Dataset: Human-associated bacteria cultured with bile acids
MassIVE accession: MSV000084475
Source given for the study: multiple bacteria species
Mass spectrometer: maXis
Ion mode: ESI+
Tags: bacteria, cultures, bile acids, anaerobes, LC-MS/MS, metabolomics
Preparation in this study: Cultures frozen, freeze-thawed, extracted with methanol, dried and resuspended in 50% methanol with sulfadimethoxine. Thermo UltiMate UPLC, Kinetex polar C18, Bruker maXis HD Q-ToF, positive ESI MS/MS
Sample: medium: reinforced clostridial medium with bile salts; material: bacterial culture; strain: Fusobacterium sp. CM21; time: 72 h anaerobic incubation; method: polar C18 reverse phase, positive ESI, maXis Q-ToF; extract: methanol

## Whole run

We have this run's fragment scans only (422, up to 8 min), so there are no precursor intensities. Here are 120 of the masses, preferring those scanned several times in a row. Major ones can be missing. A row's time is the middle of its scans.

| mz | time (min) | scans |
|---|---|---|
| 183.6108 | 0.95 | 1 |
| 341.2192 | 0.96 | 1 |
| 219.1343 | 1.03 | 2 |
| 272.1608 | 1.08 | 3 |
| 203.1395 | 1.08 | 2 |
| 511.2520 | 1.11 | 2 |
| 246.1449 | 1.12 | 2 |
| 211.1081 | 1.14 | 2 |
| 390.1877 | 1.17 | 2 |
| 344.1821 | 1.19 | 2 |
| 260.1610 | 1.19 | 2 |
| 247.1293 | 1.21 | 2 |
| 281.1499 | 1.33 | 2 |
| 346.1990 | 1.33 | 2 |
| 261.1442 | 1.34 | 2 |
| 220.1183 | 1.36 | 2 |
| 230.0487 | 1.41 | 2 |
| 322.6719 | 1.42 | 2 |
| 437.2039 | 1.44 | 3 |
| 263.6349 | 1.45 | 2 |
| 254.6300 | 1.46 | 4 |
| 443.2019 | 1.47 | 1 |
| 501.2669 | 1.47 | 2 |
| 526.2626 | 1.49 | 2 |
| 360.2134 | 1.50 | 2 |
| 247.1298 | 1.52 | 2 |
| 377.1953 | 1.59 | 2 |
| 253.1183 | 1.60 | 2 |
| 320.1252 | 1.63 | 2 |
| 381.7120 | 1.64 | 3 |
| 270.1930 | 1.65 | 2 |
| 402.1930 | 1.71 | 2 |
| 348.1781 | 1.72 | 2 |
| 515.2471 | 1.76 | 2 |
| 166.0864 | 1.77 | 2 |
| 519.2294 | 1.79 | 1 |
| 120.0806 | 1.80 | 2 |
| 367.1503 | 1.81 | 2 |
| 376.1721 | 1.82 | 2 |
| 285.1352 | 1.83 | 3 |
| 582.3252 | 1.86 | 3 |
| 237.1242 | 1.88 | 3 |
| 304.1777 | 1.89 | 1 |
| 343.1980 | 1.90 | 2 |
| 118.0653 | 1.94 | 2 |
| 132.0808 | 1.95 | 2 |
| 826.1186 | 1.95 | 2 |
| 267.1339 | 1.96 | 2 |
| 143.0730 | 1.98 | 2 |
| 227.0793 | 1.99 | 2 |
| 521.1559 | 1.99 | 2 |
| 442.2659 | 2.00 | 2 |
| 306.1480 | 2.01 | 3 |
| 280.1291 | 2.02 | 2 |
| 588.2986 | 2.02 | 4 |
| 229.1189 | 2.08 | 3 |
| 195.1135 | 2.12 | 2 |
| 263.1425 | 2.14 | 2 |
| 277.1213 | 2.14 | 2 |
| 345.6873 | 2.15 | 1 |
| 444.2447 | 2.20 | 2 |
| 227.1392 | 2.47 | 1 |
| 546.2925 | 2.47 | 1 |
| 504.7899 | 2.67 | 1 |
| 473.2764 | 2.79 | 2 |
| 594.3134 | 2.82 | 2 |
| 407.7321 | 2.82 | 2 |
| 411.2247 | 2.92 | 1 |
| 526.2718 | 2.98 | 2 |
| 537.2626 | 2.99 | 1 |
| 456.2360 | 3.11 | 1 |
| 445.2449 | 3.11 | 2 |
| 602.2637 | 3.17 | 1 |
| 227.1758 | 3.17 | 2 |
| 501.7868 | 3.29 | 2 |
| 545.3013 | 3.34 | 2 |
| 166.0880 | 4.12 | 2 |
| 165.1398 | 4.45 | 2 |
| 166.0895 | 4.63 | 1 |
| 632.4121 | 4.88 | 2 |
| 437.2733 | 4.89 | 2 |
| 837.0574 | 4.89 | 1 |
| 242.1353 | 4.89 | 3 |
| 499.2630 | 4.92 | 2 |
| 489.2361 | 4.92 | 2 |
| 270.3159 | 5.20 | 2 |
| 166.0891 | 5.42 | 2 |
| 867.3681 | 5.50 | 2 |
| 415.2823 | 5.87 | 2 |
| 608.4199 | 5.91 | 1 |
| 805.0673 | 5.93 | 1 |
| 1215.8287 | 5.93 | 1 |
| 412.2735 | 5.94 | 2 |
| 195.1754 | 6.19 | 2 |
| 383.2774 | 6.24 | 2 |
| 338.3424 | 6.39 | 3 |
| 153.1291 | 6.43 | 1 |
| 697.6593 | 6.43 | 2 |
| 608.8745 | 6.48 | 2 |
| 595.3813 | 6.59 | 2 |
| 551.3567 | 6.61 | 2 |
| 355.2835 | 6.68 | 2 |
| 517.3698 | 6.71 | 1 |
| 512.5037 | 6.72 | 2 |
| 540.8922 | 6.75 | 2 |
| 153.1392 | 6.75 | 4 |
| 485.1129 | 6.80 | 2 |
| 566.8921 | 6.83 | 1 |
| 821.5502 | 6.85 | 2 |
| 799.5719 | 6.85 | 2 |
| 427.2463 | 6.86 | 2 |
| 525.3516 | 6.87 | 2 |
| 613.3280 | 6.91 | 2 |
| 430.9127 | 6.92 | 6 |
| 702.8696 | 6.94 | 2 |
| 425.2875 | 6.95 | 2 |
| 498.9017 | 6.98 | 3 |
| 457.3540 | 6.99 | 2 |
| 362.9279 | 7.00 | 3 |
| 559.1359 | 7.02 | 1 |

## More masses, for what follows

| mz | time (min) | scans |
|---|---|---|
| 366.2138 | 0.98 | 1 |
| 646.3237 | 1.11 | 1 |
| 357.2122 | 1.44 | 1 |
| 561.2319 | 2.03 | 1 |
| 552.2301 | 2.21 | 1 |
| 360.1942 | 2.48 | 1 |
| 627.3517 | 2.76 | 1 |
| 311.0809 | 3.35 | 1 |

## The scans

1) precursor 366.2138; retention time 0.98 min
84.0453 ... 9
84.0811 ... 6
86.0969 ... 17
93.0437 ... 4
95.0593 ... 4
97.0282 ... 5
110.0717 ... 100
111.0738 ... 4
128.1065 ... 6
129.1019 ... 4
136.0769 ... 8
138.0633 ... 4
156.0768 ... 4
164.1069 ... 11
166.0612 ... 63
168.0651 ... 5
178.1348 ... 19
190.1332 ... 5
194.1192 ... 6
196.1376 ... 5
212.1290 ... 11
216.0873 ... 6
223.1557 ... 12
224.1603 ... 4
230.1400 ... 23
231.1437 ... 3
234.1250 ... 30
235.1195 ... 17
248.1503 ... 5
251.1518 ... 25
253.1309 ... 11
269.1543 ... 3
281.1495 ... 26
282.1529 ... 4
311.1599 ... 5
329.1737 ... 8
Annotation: Tentatively CCC(C)C(N)C(=O)NC(Cc1cnc[nH]1)C(=O)N1CCCC1C(=O)O or a related isomer (C17H27N5O4, [M+H]+). Estimated probability 0.52.
Peaks:
84.0453 C4H6NO+
84.0811 C5H10N+
86.0969 C5H12N+
97.0282 C5H5O2+
110.0717 C5H8N3+
128.1065 C7H14NO+
129.1019 C6H13N2O+
164.1069 C10H14NO+
166.0612 C7H8N3O2+
178.1348 C10H16N3+
190.1332 C11H16N3+
212.1290 C11H18NO3+
223.1557 C11H19N4O+
235.1195 C11H15N4O2+
248.1503 C12H18N5O+
251.1518 C14H21NO3+•
281.1495 C14H21N2O4+ (loss of C3H7N3)

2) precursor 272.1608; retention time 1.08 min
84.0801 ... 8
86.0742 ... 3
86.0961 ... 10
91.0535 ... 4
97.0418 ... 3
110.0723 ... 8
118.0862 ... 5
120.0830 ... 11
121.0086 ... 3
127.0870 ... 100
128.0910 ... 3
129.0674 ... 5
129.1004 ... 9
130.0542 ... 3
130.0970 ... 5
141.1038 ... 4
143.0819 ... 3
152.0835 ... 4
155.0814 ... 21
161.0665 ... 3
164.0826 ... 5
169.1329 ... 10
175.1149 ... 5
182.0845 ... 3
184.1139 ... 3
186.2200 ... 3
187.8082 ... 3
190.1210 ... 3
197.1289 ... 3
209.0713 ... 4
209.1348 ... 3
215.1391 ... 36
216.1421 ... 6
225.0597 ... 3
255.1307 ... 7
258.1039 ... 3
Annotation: Tentatively Gly-Pro-Val, CC(C)C(NC(=O)C1CCCN1C(=O)CN)C(=O)O or a related isomer (C12H21N3O4, [M+H]+). Estimated probability 0.64.
Peaks:
84.0801 C5H10N+
86.0961 C5H12N+
91.0535 C7H7+
118.0862 C5H12NO2+
127.0870 C6H11N2O+
130.0970 C5H12N3O+
155.0814 C7H11N2O2+
169.1329 C9H17N2O+
215.1391 C10H19N2O3+ (loss of C2H3NO)

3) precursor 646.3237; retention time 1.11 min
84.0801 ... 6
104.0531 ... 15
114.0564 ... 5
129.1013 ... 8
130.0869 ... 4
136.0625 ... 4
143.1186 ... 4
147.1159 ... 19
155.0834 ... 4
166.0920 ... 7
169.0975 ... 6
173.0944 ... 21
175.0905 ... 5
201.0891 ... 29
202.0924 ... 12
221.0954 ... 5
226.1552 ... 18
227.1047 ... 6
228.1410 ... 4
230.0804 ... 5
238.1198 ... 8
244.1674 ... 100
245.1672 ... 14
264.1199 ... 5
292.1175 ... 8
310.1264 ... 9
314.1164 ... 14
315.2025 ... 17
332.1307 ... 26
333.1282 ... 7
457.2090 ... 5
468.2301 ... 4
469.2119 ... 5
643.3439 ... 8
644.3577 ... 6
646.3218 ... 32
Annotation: [M+H]+ of C27H47N7O9S; probably CSCCC(NC(=O)C(C)NC(=O)C(N)CCC(=O)O)C(=O)NC(C)C(=O)N1CCCC1C(=O)NC(CCCCN)C(=O)O or a near isomer. Estimated probability 0.70. Class: Polypeptides.
Peaks:
84.0801 C5H10N+
104.0531 C4H10NS+
130.0869 C6H12NO2+
136.0625 C5H6N5+
143.1186 C7H15N2O+
147.1159 C11H15+
169.0975 C8H13N2O2+
173.0944 C10H11N3+•
175.0905 C7H15N2OS+
201.0891 C9H9N6+
226.1552 C11H20N3O2+
245.1672 C12H25N2OS+
315.2025 C14H27N4O4+
469.2119 C21H33N4O6S+
646.3218 precursor

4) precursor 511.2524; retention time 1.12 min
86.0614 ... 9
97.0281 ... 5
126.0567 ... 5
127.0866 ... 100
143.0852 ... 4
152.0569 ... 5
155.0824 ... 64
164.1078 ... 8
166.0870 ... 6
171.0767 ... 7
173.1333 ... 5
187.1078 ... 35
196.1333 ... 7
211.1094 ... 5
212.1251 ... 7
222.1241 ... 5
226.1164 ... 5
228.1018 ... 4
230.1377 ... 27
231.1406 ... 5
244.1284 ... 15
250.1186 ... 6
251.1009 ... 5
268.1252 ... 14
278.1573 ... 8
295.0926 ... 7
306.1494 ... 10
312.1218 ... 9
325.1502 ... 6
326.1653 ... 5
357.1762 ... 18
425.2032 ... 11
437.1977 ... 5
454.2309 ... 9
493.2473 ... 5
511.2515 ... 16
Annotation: Tentatively CC(NC(=O)C1CCCN1C(=O)CNC(=O)C1CC(O)CN1C(=O)C1CCCN1C(=O)CN)C(=O)O or a related isomer (C22H34N6O8, [M+H]+). Estimated probability 0.66.
Peaks:
97.0281 C5H5O2+
127.0866 C6H11N2O+
143.0852 C11H11+
152.0569 C5H6N5O+
155.0824 C7H11N2O2+
164.1078 C10H14NO+
166.0870 C9H12NO2+
171.0767 C7H11N2O3+
173.1333 C13H17+
187.1078 C8H15N2O3+
196.1333 C11H18NO2+
212.1251 C6H18N3O5+
222.1241 C11H16N3O2+
228.1018 C14H14NO2+
230.1377 C11H20NO4+
244.1284 C10H18N3O4+
250.1186 C12H16N3O3+
268.1252 C7H18N5O6+
295.0926 C13H15N2O6+
325.1502 C14H21N4O5+
326.1653 C10H24N5O7+
357.1762 C15H25N4O6+
425.2032 C19H29N4O7+ (loss of C3H6N2O)
454.2309 C20H32N5O7+ (loss of C2H3NO)
511.2515 precursor

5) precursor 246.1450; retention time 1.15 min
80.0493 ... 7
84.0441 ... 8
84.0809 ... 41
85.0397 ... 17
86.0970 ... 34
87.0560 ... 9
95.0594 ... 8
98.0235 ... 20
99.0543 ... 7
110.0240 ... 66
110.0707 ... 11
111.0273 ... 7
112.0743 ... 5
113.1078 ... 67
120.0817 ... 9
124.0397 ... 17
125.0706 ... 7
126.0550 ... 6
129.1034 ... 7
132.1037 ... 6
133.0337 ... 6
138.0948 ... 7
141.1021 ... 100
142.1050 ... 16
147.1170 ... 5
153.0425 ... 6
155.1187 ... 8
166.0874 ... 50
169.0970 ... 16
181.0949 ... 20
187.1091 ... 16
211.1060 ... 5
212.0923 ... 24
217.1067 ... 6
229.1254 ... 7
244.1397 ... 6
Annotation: Tentatively Asn-Leu, CC(C)CC(NC(=O)C(N)CC(N)=O)C(=O)O or a related isomer (C10H19N3O4, [M+H]+). Estimated probability 0.62. Class: Carboxylic acids and derivatives.
Peaks:
80.0493 C5H6N+
84.0441 C4H6NO+
84.0809 C5H10N+
85.0397 C3H5N2O+
86.0970 C5H12N+
87.0560 C3H7N2O+
95.0594 C5H7N2+
98.0235 C4H4NO2+
99.0543 C4H7N2O+
110.0240 C5H4NO2+
110.0707 C5H8N3+
113.1078 C6H13N2+
120.0817 C8H10N+
124.0397 C6H6NO2+
125.0706 C6H9N2O+
126.0550 C6H8NO2+
141.1021 C7H13N2O+
155.1187 C8H15N2O+ (loss of C2H5NO3)
169.0970 C8H13N2O2+ (loss of C2H7NO2)

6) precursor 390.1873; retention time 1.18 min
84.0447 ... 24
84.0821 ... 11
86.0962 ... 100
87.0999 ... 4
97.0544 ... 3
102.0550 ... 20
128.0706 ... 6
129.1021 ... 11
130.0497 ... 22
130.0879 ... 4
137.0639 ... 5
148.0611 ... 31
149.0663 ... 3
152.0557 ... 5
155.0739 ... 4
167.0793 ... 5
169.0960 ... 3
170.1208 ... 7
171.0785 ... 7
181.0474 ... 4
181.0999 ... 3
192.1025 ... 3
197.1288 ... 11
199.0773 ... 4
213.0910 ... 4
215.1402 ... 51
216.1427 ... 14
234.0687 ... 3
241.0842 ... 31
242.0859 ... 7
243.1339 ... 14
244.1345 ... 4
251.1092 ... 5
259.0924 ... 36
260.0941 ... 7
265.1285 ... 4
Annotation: Tentatively Leu-Glu-Glu, CC(C)CC(N)C(=O)NC(CCC(=O)O)C(=O)NC(CCC(=O)O)C(=O)O or a related isomer (C16H27N3O8, [M+H]+). Estimated probability 0.52. Class: Polypeptides.
Candidates for C16H27N3O8 [M+H]+, with the chance of each:
Leu-Glu-Glu, CC(C)CC(N)C(=O)NC(CCC(=O)O)C(=O)NC(CCC(=O)O)C(=O)O, p=0.40
Ile-Glu-Glu, CCC(C)C(N)C(=O)NC(CCC(=O)O)C(=O)NC(CCC(=O)O)C(=O)O, p=0.06
none of these, p=0.54
Peaks:
84.0447 C4H6NO+
86.0962 C5H12N+
102.0550 C4H8NO2+
128.0706 C6H10NO2+
129.1021 C6H13N2O+
130.0497 C5H8NO3+
148.0611 C5H10NO4+
152.0557 C4H10NO5+
197.1288 C10H17N2O2+
213.0910 C14H13O2+
215.1402 C10H19N2O3+
241.0842 C13H11N3O2+•
243.1339 C11H19N2O4+
259.0924 C10H15N2O6+

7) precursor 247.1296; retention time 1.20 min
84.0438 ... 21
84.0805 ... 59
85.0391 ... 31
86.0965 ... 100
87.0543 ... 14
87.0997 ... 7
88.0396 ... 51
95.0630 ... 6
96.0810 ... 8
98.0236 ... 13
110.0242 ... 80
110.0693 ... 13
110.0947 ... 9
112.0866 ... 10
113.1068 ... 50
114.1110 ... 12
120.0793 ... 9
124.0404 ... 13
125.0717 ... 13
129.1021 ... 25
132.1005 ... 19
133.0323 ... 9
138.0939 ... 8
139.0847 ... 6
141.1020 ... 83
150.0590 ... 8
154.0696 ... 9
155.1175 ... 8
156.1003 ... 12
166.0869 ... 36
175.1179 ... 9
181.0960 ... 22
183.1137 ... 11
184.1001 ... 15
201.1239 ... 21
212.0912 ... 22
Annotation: Tentatively aspartylleucine, CC(C)CC(NC(=O)C(N)CC(=O)O)C(=O)O or a related isomer (C10H18N2O5, [M+H]+). Estimated probability 0.58. Class: Carboxylic acids and derivatives.
Peaks:
84.0438 C4H6NO+
84.0805 C5H10N+
85.0391 C3H5N2O+
86.0965 C5H12N+
87.0543 C3H7N2O+
88.0396 C3H6NO2+
96.0810 C6H10N+
98.0236 C4H4NO2+
110.0242 C5H4NO2+
113.1068 C6H13N2+
125.0717 C6H9N2O+
129.1021 C6H13N2O+
141.1020 C7H13N2O+
155.1175 C8H15N2O+ (loss of C2H4O4)
166.0869 C9H12NO2+
181.0960 C9H13N2O2+
183.1137 C9H15N2O2+ (loss of CH2O2 + H2O)
201.1239 C9H17N2O3+ (loss of CH2O2)
212.0912 C10H14NO4+ (loss of H2O + NH3)

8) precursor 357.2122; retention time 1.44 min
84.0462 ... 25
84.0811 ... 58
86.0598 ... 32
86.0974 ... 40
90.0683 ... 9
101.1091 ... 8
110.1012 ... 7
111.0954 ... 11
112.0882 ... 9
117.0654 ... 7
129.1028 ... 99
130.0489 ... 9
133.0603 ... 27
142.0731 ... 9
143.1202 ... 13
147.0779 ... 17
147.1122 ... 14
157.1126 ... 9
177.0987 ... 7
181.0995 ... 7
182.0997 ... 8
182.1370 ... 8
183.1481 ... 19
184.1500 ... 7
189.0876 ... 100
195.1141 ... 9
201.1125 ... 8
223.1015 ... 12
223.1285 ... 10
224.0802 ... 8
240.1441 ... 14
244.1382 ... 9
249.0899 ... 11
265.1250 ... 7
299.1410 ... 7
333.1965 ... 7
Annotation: Tentatively Ile-Pro-Gln, CCC(C)C(N)C(=O)N1CCCC1C(=O)NC(CCC(N)=O)C(=O)O or a related isomer (C16H28N4O5, [M+H]+). A better scan would help confirm this. Estimated probability 0.51.
Candidates for C16H28N4O5 [M+H]+, with the chance of each:
Ile-Pro-Gln, CCC(C)C(N)C(=O)N1CCCC1C(=O)NC(CCC(N)=O)C(=O)O, p=0.31
Leu-Pro-Gln, CC(C)CC(N)C(=O)N1CCCC1C(=O)NC(CCC(N)=O)C(=O)O, p=0.16
none of these, p=0.53
Peaks:
84.0811 C5H10N+
86.0598 C4H8NO+
86.0974 C5H12N+
117.0654 C4H9N2O2+
129.1028 C6H13N2O+
133.0603 C4H9N2O3+
147.1122 C6H15N2O2+
177.0987 C5H13N4O3+
183.1481 C10H19N2O+
189.0876 C7H13N2O4+
201.1125 C10H17O4+
223.1285 C8H19N2O5+

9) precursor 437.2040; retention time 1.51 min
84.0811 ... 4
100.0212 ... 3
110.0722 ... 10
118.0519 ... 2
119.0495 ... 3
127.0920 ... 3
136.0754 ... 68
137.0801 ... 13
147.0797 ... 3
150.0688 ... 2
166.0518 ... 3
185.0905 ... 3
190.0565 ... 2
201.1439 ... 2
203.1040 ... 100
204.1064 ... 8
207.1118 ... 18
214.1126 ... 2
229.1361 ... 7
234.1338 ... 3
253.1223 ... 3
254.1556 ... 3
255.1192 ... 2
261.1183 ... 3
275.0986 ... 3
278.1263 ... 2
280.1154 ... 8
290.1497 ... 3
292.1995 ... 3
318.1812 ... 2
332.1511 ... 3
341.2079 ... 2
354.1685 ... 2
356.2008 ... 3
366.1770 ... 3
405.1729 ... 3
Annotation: C20H29N4O7+; most likely C20H28N4O7 as [M+H]+. No structure assigned.

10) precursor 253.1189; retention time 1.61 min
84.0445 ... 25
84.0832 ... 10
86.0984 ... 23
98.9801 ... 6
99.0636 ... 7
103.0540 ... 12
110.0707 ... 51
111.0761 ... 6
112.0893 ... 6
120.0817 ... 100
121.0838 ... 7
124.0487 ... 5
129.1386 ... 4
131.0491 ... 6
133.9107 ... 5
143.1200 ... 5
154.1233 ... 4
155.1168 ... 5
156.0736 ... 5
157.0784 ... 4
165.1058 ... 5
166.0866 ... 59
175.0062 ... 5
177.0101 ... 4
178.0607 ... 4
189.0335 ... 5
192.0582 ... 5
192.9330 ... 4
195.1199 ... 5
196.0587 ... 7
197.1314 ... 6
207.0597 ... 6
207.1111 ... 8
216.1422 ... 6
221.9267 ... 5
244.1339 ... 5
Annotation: [M+H]+ of C12H16N2O4; probably Ser-phe, NC(CO)C(=O)NC(Cc1ccccc1)C(=O)O or a near isomer. Estimated probability 0.74. Class: Carboxylic acids and derivatives.
Candidates for C12H16N2O4 [M+H]+, with the chance of each:
Ser-phe, NC(CO)C(=O)NC(Cc1ccccc1)C(=O)O, p=0.34
H-Phe-Ser-OH, NC(Cc1ccccc1)C(=O)NC(CO)C(=O)O, p=0.09
none of these, p=0.57
Peaks:
84.0445 C4H6NO+
103.0540 C8H7+
120.0817 C8H10N+
131.0491 C9H7O+
154.1233 C9H16NO+ (loss of C3HNO3)
166.0866 C9H12NO2+ (loss of C3H5NO2)

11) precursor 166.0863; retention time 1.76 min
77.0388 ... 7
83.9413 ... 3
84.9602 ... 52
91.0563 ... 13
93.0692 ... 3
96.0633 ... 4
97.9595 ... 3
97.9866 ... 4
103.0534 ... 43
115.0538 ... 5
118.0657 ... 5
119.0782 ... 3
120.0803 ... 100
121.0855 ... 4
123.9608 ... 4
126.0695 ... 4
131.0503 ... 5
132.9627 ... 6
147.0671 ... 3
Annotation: [M+H]+ of C9H11NO2, probably Phenylalanine, NC(Cc1ccccc1)C(=O)O. Estimated probability 0.87. Class: Carboxylic acids and derivatives.
Candidates for C9H11NO2 [M+H]+, with the chance of each:
Phenylalanine, NC(Cc1ccccc1)C(=O)O, p=0.87
none of these, p=0.13
Peaks:
77.0388 C6H5+ phenyl
103.0534 C8H7+ (loss of CH5NO2)
118.0657 C8H8N+ (loss of CH4O2)
120.0803 C8H10N+ phenylalanine immonium

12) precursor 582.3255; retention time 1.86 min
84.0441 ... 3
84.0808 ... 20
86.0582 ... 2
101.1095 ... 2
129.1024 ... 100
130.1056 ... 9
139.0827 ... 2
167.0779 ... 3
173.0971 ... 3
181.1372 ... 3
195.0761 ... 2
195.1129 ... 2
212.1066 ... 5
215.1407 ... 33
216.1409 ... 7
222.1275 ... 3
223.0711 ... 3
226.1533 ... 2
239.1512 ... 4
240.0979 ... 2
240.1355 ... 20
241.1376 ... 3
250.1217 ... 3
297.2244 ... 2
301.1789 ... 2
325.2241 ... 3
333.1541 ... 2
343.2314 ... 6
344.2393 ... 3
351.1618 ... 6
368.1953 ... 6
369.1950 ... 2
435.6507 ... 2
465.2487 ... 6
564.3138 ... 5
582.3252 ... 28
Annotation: C26H44N7O8+; most likely C26H43N7O8 as [M+H]+. No structure assigned. Estimated probability 0.97. Class: Polypeptides.
Peaks:
84.0808 C5H10N+
129.1024 C6H13N2O+
212.1066 C14H14NO+
215.1407 C13H17N3+•
343.2314 C11H31N6O6+
351.1618 C11H23N6O7+
564.3138 C26H42N7O7+ (loss of H2O)
582.3252 precursor

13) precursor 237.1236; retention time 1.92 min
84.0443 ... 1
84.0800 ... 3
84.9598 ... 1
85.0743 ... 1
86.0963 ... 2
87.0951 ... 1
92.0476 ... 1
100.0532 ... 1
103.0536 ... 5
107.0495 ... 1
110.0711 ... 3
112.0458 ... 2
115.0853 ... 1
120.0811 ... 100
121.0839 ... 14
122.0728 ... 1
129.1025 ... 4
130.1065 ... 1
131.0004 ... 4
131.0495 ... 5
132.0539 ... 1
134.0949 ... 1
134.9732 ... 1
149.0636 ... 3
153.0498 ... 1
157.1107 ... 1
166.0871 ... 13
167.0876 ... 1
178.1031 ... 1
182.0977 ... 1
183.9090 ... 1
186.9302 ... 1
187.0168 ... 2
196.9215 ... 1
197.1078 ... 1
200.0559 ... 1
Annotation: C12H17N2O3+; most likely C12H16N2O3 as [M+H]+. No structure assigned. Estimated probability 0.94. Class: Carboxylic acids and derivatives.
Candidates for C12H16N2O3 [M+H]+, with the chance of each:
2-(ethylcarbamoylamino)-3-phenylpropanoic acid, CCNC(=O)NC(Cc1ccccc1)C(=O)O, p=0.14
Ala-phe, CC(N)C(=O)NC(Cc1ccccc1)C(=O)O, p=0.11
beta-Ala-Phe, NCCC(=O)NC(Cc1ccccc1)C(=O)O, p=0.05
none of these, p=0.70
Peaks:
103.0536 C8H7+
120.0811 C8H10N+
131.0495 C9H7O+
166.0871 C9H12NO2+ (loss of C3H5NO)

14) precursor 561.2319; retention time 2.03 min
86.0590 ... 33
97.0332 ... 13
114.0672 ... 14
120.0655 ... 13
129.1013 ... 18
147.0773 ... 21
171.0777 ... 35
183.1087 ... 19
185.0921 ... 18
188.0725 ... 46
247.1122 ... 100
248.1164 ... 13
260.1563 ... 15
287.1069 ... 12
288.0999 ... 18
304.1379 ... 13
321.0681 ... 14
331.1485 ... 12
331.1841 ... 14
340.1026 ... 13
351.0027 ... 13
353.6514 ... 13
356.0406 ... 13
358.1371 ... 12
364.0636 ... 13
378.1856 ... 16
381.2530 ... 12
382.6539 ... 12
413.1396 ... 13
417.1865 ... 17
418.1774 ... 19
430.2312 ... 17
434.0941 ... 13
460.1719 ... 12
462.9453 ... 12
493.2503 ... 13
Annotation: Tentatively phosphoramidon, CC(C)CC(NP(=O)(O)OC1OC(C)C(O)C(O)C1O)C(=O)NC(Cc1c[nH]c2ccccc12)C(=O)O or a related isomer (C23H34N3O10P, [M+NH4]+). A better scan would help confirm this. Estimated probability 0.51.
Peaks:
120.0655 C4H10NO3+
129.1013 C6H13N2O+
147.0773 C5H11N2O3+
171.0777 C5H16O4P+
183.1087 C4H15N4O4+
185.0921 C8H13N2O3+
288.0999 C12H19NO5P+
304.1379 C13H22NO7+
356.0406 C13H13N2O8P+•
358.1371 C11H25N3O8P+
418.1774 C22H29NO5P+
434.0941 C15H21N3O10P+

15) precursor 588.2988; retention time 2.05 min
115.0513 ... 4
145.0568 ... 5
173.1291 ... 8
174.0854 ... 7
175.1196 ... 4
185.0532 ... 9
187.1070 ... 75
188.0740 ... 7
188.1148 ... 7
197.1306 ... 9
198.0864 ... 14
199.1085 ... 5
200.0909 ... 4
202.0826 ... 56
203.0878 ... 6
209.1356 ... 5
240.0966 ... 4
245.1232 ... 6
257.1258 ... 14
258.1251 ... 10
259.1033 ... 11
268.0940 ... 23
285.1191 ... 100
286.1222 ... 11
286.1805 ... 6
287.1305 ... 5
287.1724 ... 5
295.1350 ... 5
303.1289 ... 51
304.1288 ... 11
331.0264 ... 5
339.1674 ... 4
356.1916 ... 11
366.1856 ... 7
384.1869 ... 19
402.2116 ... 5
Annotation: C24H42N7O10+; most likely C24H41N7O10 as [M+H]+. No structure assigned. Estimated probability 0.93. Class: Carboxylic acids and derivatives.
Peaks:
173.1291 C8H17N2O2+
175.1196 C6H15N4O2+
187.1070 C8H15N2O3+
188.1148 C6H14N5O2+
198.0864 C8H12N3O3+
199.1085 C9H15N2O3+
286.1805 C18H24NO2+
287.1724 C12H23N4O4+
295.1350 C8H19N6O6+
331.0264 C8H7N6O9+
339.1674 C15H23N4O5+

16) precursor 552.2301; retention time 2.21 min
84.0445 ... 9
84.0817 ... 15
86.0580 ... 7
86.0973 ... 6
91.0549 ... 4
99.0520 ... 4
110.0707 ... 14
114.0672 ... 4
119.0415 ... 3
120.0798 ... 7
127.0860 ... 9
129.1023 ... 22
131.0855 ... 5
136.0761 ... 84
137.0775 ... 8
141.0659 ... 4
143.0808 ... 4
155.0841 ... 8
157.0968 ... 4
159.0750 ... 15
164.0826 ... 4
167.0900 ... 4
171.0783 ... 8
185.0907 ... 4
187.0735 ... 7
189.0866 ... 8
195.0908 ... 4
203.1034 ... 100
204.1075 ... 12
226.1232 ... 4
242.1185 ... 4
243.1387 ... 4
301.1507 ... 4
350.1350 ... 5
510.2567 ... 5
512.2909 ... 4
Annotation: Tentatively CC(NC(=O)C(N)CC(=O)O)C(=O)NC(Cc1ccc(O)cc1)C(=O)N1CCCC1C(=O)NC(CO)C(=O)O or a related isomer (C24H33N5O10, [M+H]+). Estimated probability 0.51. Class: Polypeptides.
Candidates for C24H33N5O10 [M+H]+, with the chance of each:
CC(NC(=O)C(N)CC(=O)O)C(=O)NC(Cc1ccc(O)cc1)C(=O)N1CCCC1C(=O)NC(CO)C(=O)O, p=0.07
NCC(=O)NC(CCC(=O)O)C(=O)NC(Cc1ccc(O)cc1)C(=O)N1CCCC1C(=O)NC(CO)C(=O)O (in silico), p=0.03
none of these, p=0.90
Peaks:
84.0445 C4H6NO+
84.0817 C5H10N+
86.0973 C5H12N+
91.0549 C7H7+
110.0707 C5H8N3+
120.0798 C8H10N+
127.0860 C6H11N2O+
129.1023 C6H13N2O+
131.0855 C10H11+
136.0761 C8H10NO+
141.0659 C6H9N2O2+
157.0968 C7H13N2O2+
189.0866 C7H13N2O4+
203.1034 C8H15N2O4+
226.1232 C15H16NO+
243.1387 C16H19O2+
350.1350 C16H20N3O6+

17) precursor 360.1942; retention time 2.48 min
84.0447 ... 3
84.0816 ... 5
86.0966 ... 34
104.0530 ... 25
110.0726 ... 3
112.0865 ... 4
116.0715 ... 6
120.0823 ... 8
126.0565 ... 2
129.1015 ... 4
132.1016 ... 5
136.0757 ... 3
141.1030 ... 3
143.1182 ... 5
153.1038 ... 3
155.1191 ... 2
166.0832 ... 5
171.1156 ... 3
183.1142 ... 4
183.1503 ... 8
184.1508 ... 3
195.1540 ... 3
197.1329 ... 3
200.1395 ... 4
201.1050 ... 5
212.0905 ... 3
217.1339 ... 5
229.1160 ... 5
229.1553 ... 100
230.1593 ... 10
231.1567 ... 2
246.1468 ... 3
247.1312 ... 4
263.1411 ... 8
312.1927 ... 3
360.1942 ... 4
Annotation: Tentatively Met-Pro-Ile, CCC(C)C(NC(=O)C1CCCN1C(=O)C(N)CCSC)C(=O)O or a related isomer (C16H29N3O4S, [M+H]+). Estimated probability 0.50.
Candidates for C16H29N3O4S [M+H]+, with the chance of each:
Met-Pro-Ile, CCC(C)C(NC(=O)C1CCCN1C(=O)C(N)CCSC)C(=O)O, p=0.11
Met-Pro-Leu, CSCCC(N)C(=O)N1CCCC1C(=O)NC(CC(C)C)C(=O)O, p=0.05
none of these, p=0.84
Peaks:
84.0816 C5H10N+
86.0966 C5H12N+
104.0530 C4H10NS+
112.0865 C5H10N3+
116.0715 C5H10NO2+
129.1015 C6H13N2O+
132.1016 C6H14NO2+
143.1182 C7H15N2O+
166.0832 C4H12N3O4+
200.1395 C9H18N3O2+
201.1050 C9H17N2OS+
217.1339 C13H17N2O+
229.1553 C11H21N2O3+
263.1411 C11H23N2O3S+ (loss of C5H7NO)
360.1942 precursor

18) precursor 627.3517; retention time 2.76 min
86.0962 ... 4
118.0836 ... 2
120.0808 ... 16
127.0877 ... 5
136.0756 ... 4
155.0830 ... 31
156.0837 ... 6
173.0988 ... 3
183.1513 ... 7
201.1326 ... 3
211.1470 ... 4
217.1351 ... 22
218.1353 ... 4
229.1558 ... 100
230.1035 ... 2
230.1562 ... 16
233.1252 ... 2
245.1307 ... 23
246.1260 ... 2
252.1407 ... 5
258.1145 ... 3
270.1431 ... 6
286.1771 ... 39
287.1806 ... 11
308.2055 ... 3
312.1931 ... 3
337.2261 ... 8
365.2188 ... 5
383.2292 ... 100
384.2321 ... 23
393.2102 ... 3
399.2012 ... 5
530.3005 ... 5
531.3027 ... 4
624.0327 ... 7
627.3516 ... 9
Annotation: [M+H]+ of C32H46N6O7; probably Isoleucine, L-prolyl-phenylalanyl-prolylglycyl-prolyl-, CCC(C)C(NC(=O)C1CCCN1C(=O)CNC(=O)C1CCCN1C(=O)C(Cc1ccccc1)NC(=O)C1CCCN1)C(=O)O or a near isomer. Estimated probability 0.70. Class: Polypeptides.
Peaks:
86.0962 C5H12N+
120.0808 C8H10N+
211.1470 C16H19+
229.1558 C11H21N2O3+
286.1771 C13H24N3O4+
365.2188 C18H29N4O4+
383.2292 C18H31N4O5+
399.2012 C21H27N4O4+
627.3516 precursor

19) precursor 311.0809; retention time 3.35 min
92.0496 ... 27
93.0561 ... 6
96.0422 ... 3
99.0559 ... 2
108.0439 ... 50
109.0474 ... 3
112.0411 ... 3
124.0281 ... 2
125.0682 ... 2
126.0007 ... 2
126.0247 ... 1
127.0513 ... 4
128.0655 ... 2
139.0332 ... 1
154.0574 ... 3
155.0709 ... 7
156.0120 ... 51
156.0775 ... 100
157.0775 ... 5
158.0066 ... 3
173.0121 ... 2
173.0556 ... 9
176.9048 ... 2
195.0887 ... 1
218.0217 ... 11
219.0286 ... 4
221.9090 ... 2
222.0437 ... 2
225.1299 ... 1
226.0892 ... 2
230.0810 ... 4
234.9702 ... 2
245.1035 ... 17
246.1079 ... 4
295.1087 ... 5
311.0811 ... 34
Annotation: Level 2: Sulfadimethoxine | C12H14N4O4S | [M+H]+ | O(C)c1nc(NS(=O)(=O)c2ccc(N)cc2)cc(OC)n1 Could also be Sulfadoxine (COc1ncnc(NS(=O)(=O)c2ccc(N)cc2)c1OC).
Peaks:
92.0496 C6H6N+
108.0439 C6H6NO+
155.0709 C8H11O3+
156.0120 C6H6NO2S+
156.0775 C6H10N3O2+
173.0556 C6H9N2O4+
218.0217 C6H8N3O4S+ (loss of C6H7N)
245.1035 C12H13N4O2+ (loss of H2O2S)
311.0811 precursor

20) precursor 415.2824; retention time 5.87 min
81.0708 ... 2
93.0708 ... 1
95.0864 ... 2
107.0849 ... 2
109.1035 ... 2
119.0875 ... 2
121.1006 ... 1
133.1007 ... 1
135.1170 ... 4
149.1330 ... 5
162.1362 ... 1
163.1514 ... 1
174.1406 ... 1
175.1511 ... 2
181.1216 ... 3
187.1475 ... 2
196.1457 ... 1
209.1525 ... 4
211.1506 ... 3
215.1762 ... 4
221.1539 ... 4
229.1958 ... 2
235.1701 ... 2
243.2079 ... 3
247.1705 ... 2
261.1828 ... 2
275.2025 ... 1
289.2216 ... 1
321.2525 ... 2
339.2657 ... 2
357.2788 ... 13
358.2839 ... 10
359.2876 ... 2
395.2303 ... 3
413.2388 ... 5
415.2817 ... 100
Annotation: [M+Na]+ of C24H40O4; probably Deoxycholic acid, CC(CCC(=O)O)C1CCC2C3CCC4CC(O)CCC4(C)C3CC(O)C12C or a near isomer. Estimated probability 0.85. Class: Steroids and steroid derivatives.
Candidates for C24H40O4 [M+Na]+, with the chance of each:
Deoxycholic acid, CC(CCC(=O)O)C1CCC2C3CCC4CC(O)CCC4(C)C3CC(O)C12C, p=0.33
CC(CCC(=O)O)C1CCC2C3CCC4CC(O)CCC4(C)C3C(O)CC12C, p=0.08
CC(CCC(=O)O)C1CC(O)C2C3CCC4CC(O)CCC4(C)C3CCC12C, p=0.04
Avideoxycholic acid, CC(CCC(=O)O)C1C(O)CC2C3CCC4CC(O)CCC4(C)C3CCC21C, p=0.04
1beta,3alpha-Dihydroxy-5beta-cholan-24-oic Acid, CC(CCC(=O)O)C1CCC2C3CCC4CC(O)CC(O)C4(C)C3CCC12C, p=0.03
none of these, p=0.48
Peaks:
81.0708 C6H9+
93.0708 C7H9+
95.0864 C7H11+
107.0849 C8H11+
121.1006 C9H13+
133.1007 C10H13+
135.1170 C10H15+
149.1330 C11H17+
181.1216 C11H17O2+
187.1475 C14H19+
209.1525 C13H21O2+
221.1539 C14H21O2+
229.1958 C17H25+
235.1701 C15H23O2+
247.1705 C16H23O2+
261.1828 C15H26NaO2+
339.2657 C22H36NaO+ (loss of C2H4O3)
357.2788 C24H37O2+
415.2817 precursor

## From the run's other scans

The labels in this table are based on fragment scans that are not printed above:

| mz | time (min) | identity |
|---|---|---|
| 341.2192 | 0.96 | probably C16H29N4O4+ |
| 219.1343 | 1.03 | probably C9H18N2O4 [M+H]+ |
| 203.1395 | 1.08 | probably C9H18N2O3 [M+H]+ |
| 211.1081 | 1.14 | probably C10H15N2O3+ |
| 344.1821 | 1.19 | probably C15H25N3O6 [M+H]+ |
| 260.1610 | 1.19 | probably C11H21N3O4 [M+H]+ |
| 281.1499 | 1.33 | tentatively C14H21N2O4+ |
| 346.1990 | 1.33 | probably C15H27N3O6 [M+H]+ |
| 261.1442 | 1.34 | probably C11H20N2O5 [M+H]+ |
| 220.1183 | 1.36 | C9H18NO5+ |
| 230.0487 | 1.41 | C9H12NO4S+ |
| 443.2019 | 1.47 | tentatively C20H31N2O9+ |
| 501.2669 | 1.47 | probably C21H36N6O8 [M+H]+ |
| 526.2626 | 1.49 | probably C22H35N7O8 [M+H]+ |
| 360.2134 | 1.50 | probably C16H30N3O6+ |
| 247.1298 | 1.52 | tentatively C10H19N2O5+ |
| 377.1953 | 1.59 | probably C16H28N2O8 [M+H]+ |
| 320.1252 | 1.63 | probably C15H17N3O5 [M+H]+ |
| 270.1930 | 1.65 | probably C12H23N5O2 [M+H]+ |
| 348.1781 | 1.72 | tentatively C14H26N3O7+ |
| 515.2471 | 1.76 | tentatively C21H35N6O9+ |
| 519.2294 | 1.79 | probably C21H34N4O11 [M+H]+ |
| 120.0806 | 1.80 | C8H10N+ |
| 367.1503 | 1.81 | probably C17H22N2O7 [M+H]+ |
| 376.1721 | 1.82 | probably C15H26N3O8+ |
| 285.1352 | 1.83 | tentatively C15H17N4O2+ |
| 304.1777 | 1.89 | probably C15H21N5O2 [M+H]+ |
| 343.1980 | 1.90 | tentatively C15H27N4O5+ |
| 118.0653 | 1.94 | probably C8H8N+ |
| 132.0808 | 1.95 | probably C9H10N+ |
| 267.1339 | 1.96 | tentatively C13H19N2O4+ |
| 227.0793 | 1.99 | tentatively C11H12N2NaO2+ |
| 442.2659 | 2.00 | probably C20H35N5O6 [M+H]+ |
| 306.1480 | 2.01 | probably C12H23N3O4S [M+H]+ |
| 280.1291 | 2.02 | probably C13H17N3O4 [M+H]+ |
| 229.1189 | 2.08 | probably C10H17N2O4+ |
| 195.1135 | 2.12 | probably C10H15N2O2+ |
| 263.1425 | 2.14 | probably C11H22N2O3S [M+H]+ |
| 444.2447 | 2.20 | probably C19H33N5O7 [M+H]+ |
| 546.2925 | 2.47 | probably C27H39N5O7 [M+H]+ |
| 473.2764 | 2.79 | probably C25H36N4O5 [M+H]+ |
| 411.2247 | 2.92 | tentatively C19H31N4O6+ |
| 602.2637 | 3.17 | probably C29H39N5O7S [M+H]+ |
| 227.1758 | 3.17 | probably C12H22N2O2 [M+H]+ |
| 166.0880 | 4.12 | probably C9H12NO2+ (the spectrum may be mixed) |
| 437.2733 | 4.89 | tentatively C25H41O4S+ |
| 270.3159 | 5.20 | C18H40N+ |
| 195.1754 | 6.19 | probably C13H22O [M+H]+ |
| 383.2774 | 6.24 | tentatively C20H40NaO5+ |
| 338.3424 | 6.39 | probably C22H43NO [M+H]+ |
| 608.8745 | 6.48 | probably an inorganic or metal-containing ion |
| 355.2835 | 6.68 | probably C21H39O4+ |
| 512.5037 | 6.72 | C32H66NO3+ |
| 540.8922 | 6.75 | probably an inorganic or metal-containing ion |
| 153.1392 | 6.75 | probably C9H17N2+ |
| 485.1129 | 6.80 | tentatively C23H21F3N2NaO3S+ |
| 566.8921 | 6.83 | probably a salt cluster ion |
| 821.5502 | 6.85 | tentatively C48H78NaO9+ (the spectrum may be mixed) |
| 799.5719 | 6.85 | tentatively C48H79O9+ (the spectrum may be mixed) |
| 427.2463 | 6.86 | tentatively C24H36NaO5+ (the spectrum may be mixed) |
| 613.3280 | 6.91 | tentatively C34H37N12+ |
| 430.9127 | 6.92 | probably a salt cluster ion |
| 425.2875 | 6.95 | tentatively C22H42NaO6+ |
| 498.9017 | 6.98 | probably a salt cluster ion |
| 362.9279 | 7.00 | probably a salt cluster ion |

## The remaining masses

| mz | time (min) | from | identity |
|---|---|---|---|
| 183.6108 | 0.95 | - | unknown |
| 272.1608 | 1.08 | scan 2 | tentatively Gly-Pro-Val or an isomer, C12H21N3O4 [M+H]+ |
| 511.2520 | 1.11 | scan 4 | tentatively CC(NC(=O)C1CCCN1C(=O)CNC(=O)C1CC(O)CN1C(=O)C1CCCN1C(=O)CN)C(=O)O or an isomer, C22H34N6O8 [M+H]+ |
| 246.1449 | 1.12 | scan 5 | tentatively Asn-Leu or an isomer, C10H19N3O4 [M+H]+ |
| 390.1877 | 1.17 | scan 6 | tentatively Leu-Glu-Glu or an isomer, C16H27N3O8 [M+H]+ |
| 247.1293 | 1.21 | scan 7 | tentatively aspartylleucine or an isomer, C10H18N2O5 [M+H]+ |
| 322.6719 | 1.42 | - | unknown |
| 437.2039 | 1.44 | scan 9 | probably C20H28N4O7 [M+H]+ |
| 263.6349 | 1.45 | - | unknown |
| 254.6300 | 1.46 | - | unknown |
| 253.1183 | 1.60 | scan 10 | likely Ser-phe or an isomer, C12H16N2O4 [M+H]+ |
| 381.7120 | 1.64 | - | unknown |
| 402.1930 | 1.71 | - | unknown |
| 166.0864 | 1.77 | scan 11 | likely Phenylalanine, C9H11NO2 [M+H]+ |
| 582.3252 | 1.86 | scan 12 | probably C26H43N7O8 [M+H]+ |
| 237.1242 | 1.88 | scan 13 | probably C12H16N2O3 [M+H]+ |
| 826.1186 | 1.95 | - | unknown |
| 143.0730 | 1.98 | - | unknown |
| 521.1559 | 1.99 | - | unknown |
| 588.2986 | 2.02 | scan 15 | probably C24H41N7O10 [M+H]+ |
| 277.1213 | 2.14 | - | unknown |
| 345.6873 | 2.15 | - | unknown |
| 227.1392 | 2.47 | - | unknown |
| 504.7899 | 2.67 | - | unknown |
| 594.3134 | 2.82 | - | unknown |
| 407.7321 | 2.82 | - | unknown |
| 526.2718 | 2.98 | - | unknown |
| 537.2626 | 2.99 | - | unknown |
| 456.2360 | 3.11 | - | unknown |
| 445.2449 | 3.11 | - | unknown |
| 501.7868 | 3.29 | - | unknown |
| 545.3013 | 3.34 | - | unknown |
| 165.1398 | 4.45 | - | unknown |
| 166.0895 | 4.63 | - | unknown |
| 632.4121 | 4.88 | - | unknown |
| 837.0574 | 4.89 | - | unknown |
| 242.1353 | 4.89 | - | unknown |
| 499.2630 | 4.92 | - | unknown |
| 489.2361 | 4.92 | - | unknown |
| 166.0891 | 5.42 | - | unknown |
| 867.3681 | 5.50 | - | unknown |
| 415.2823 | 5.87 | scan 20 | likely Deoxycholic acid or an isomer, C24H40O4 [M+Na]+ |
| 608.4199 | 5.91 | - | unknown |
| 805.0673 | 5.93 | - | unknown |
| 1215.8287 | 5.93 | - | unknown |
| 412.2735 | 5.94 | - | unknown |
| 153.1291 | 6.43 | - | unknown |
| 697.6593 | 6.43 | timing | probably [2M+Na]+ of the molecule that gives 338.3424 (C22H43NO) |
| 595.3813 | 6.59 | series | likely an ethoxylated polymer, in a series with steps of C2H4O |
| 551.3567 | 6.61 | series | likely an ethoxylated polymer, in a series with steps of C2H4O |
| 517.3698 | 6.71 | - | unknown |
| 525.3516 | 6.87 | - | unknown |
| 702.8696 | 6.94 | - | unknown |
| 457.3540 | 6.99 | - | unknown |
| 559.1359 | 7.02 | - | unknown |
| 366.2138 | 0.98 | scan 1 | tentatively CCC(C)C(N)C(=O)NC(Cc1cnc[nH]1)C(=O)N1CCCC1C(=O)O or an isomer, C17H27N5O4 [M+H]+ |
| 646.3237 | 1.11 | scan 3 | likely CSCCC(NC(=O)C(C)NC(=O)C(N)CCC(=O)O)C(=O)NC(C)C(=O)N1CCCC1C(=O)NC(CCCCN)C(=O)O or an isomer, C27H47N7O9S [M+H]+ |
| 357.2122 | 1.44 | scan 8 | tentatively Ile-Pro-Gln or an isomer, C16H28N4O5 [M+H]+ |
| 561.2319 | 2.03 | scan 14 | tentatively phosphoramidon or an isomer, C23H34N3O10P [M+NH4]+ |
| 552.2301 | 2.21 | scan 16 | tentatively CC(NC(=O)C(N)CC(=O)O)C(=O)NC(Cc1ccc(O)cc1)C(=O)N1CCCC1C(=O)NC(CO)C(=O)O or an isomer, C24H33N5O10 [M+H]+ |
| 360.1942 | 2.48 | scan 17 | tentatively Met-Pro-Ile or an isomer, C16H29N3O4S [M+H]+ |
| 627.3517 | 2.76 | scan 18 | likely Isoleucine, L-prolyl-phenylalanyl-prolylglycyl-prolyl- or an isomer, C32H46N6O7 [M+H]+ |
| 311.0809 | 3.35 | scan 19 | putatively Sulfadimethoxine or an isomer, C12H14N4O4S [M+H]+, often an added standard |

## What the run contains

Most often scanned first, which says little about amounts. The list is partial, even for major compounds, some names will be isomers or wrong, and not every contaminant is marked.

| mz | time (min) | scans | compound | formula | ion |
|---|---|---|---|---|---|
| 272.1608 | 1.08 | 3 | tentatively Gly-Pro-Val or an isomer | C12H21N3O4 | [M+H]+ |
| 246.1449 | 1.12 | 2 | tentatively Asn-Leu or an isomer | C10H19N3O4 | [M+H]+ |
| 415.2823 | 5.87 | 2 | likely Deoxycholic acid or an isomer | C24H40O4 | [M+Na]+ |
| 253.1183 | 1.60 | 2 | likely Ser-phe or an isomer | C12H16N2O4 | [M+H]+ |
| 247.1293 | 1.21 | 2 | tentatively aspartylleucine or an isomer | C10H18N2O5 | [M+H]+ |
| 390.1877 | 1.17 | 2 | tentatively Leu-Glu-Glu or an isomer | C16H27N3O8 | [M+H]+ |
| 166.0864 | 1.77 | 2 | likely Phenylalanine | C9H11NO2 | [M+H]+ |
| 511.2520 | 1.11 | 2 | tentatively CC(NC(=O)C1CCCN1C(=O)CNC(=O)C1CC(O)CN1C(=O)C1CCCN1C(=O)CN)C(=O)O or an isomer | C22H34N6O8 | [M+H]+ |
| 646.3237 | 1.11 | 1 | likely CSCCC(NC(=O)C(C)NC(=O)C(N)CCC(=O)O)C(=O)NC(C)C(=O)N1CCCC1C(=O)NC(CCCCN)C(=O)O or an isomer | C27H47N7O9S | [M+H]+ |
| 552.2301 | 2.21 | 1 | tentatively CC(NC(=O)C(N)CC(=O)O)C(=O)NC(Cc1ccc(O)cc1)C(=O)N1CCCC1C(=O)NC(CO)C(=O)O or an isomer | C24H33N5O10 | [M+H]+ |
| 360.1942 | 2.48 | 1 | tentatively Met-Pro-Ile or an isomer | C16H29N3O4S | [M+H]+ |
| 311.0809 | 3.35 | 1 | putatively Sulfadimethoxine or an isomer, often an added standard | C12H14N4O4S | [M+H]+ |
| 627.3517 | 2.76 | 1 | likely Isoleucine, L-prolyl-phenylalanyl-prolylglycyl-prolyl- or an isomer | C32H46N6O7 | [M+H]+ |
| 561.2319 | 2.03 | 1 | tentatively phosphoramidon or an isomer | C23H34N3O10P | [M+NH4]+ |
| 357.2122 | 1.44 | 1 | tentatively Ile-Pro-Gln or an isomer | C16H28N4O5 | [M+H]+ |
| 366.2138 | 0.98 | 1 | tentatively CCC(C)C(N)C(=O)NC(Cc1cnc[nH]1)C(=O)N1CCCC1C(=O)O or an isomer | C17H27N5O4 | [M+H]+ |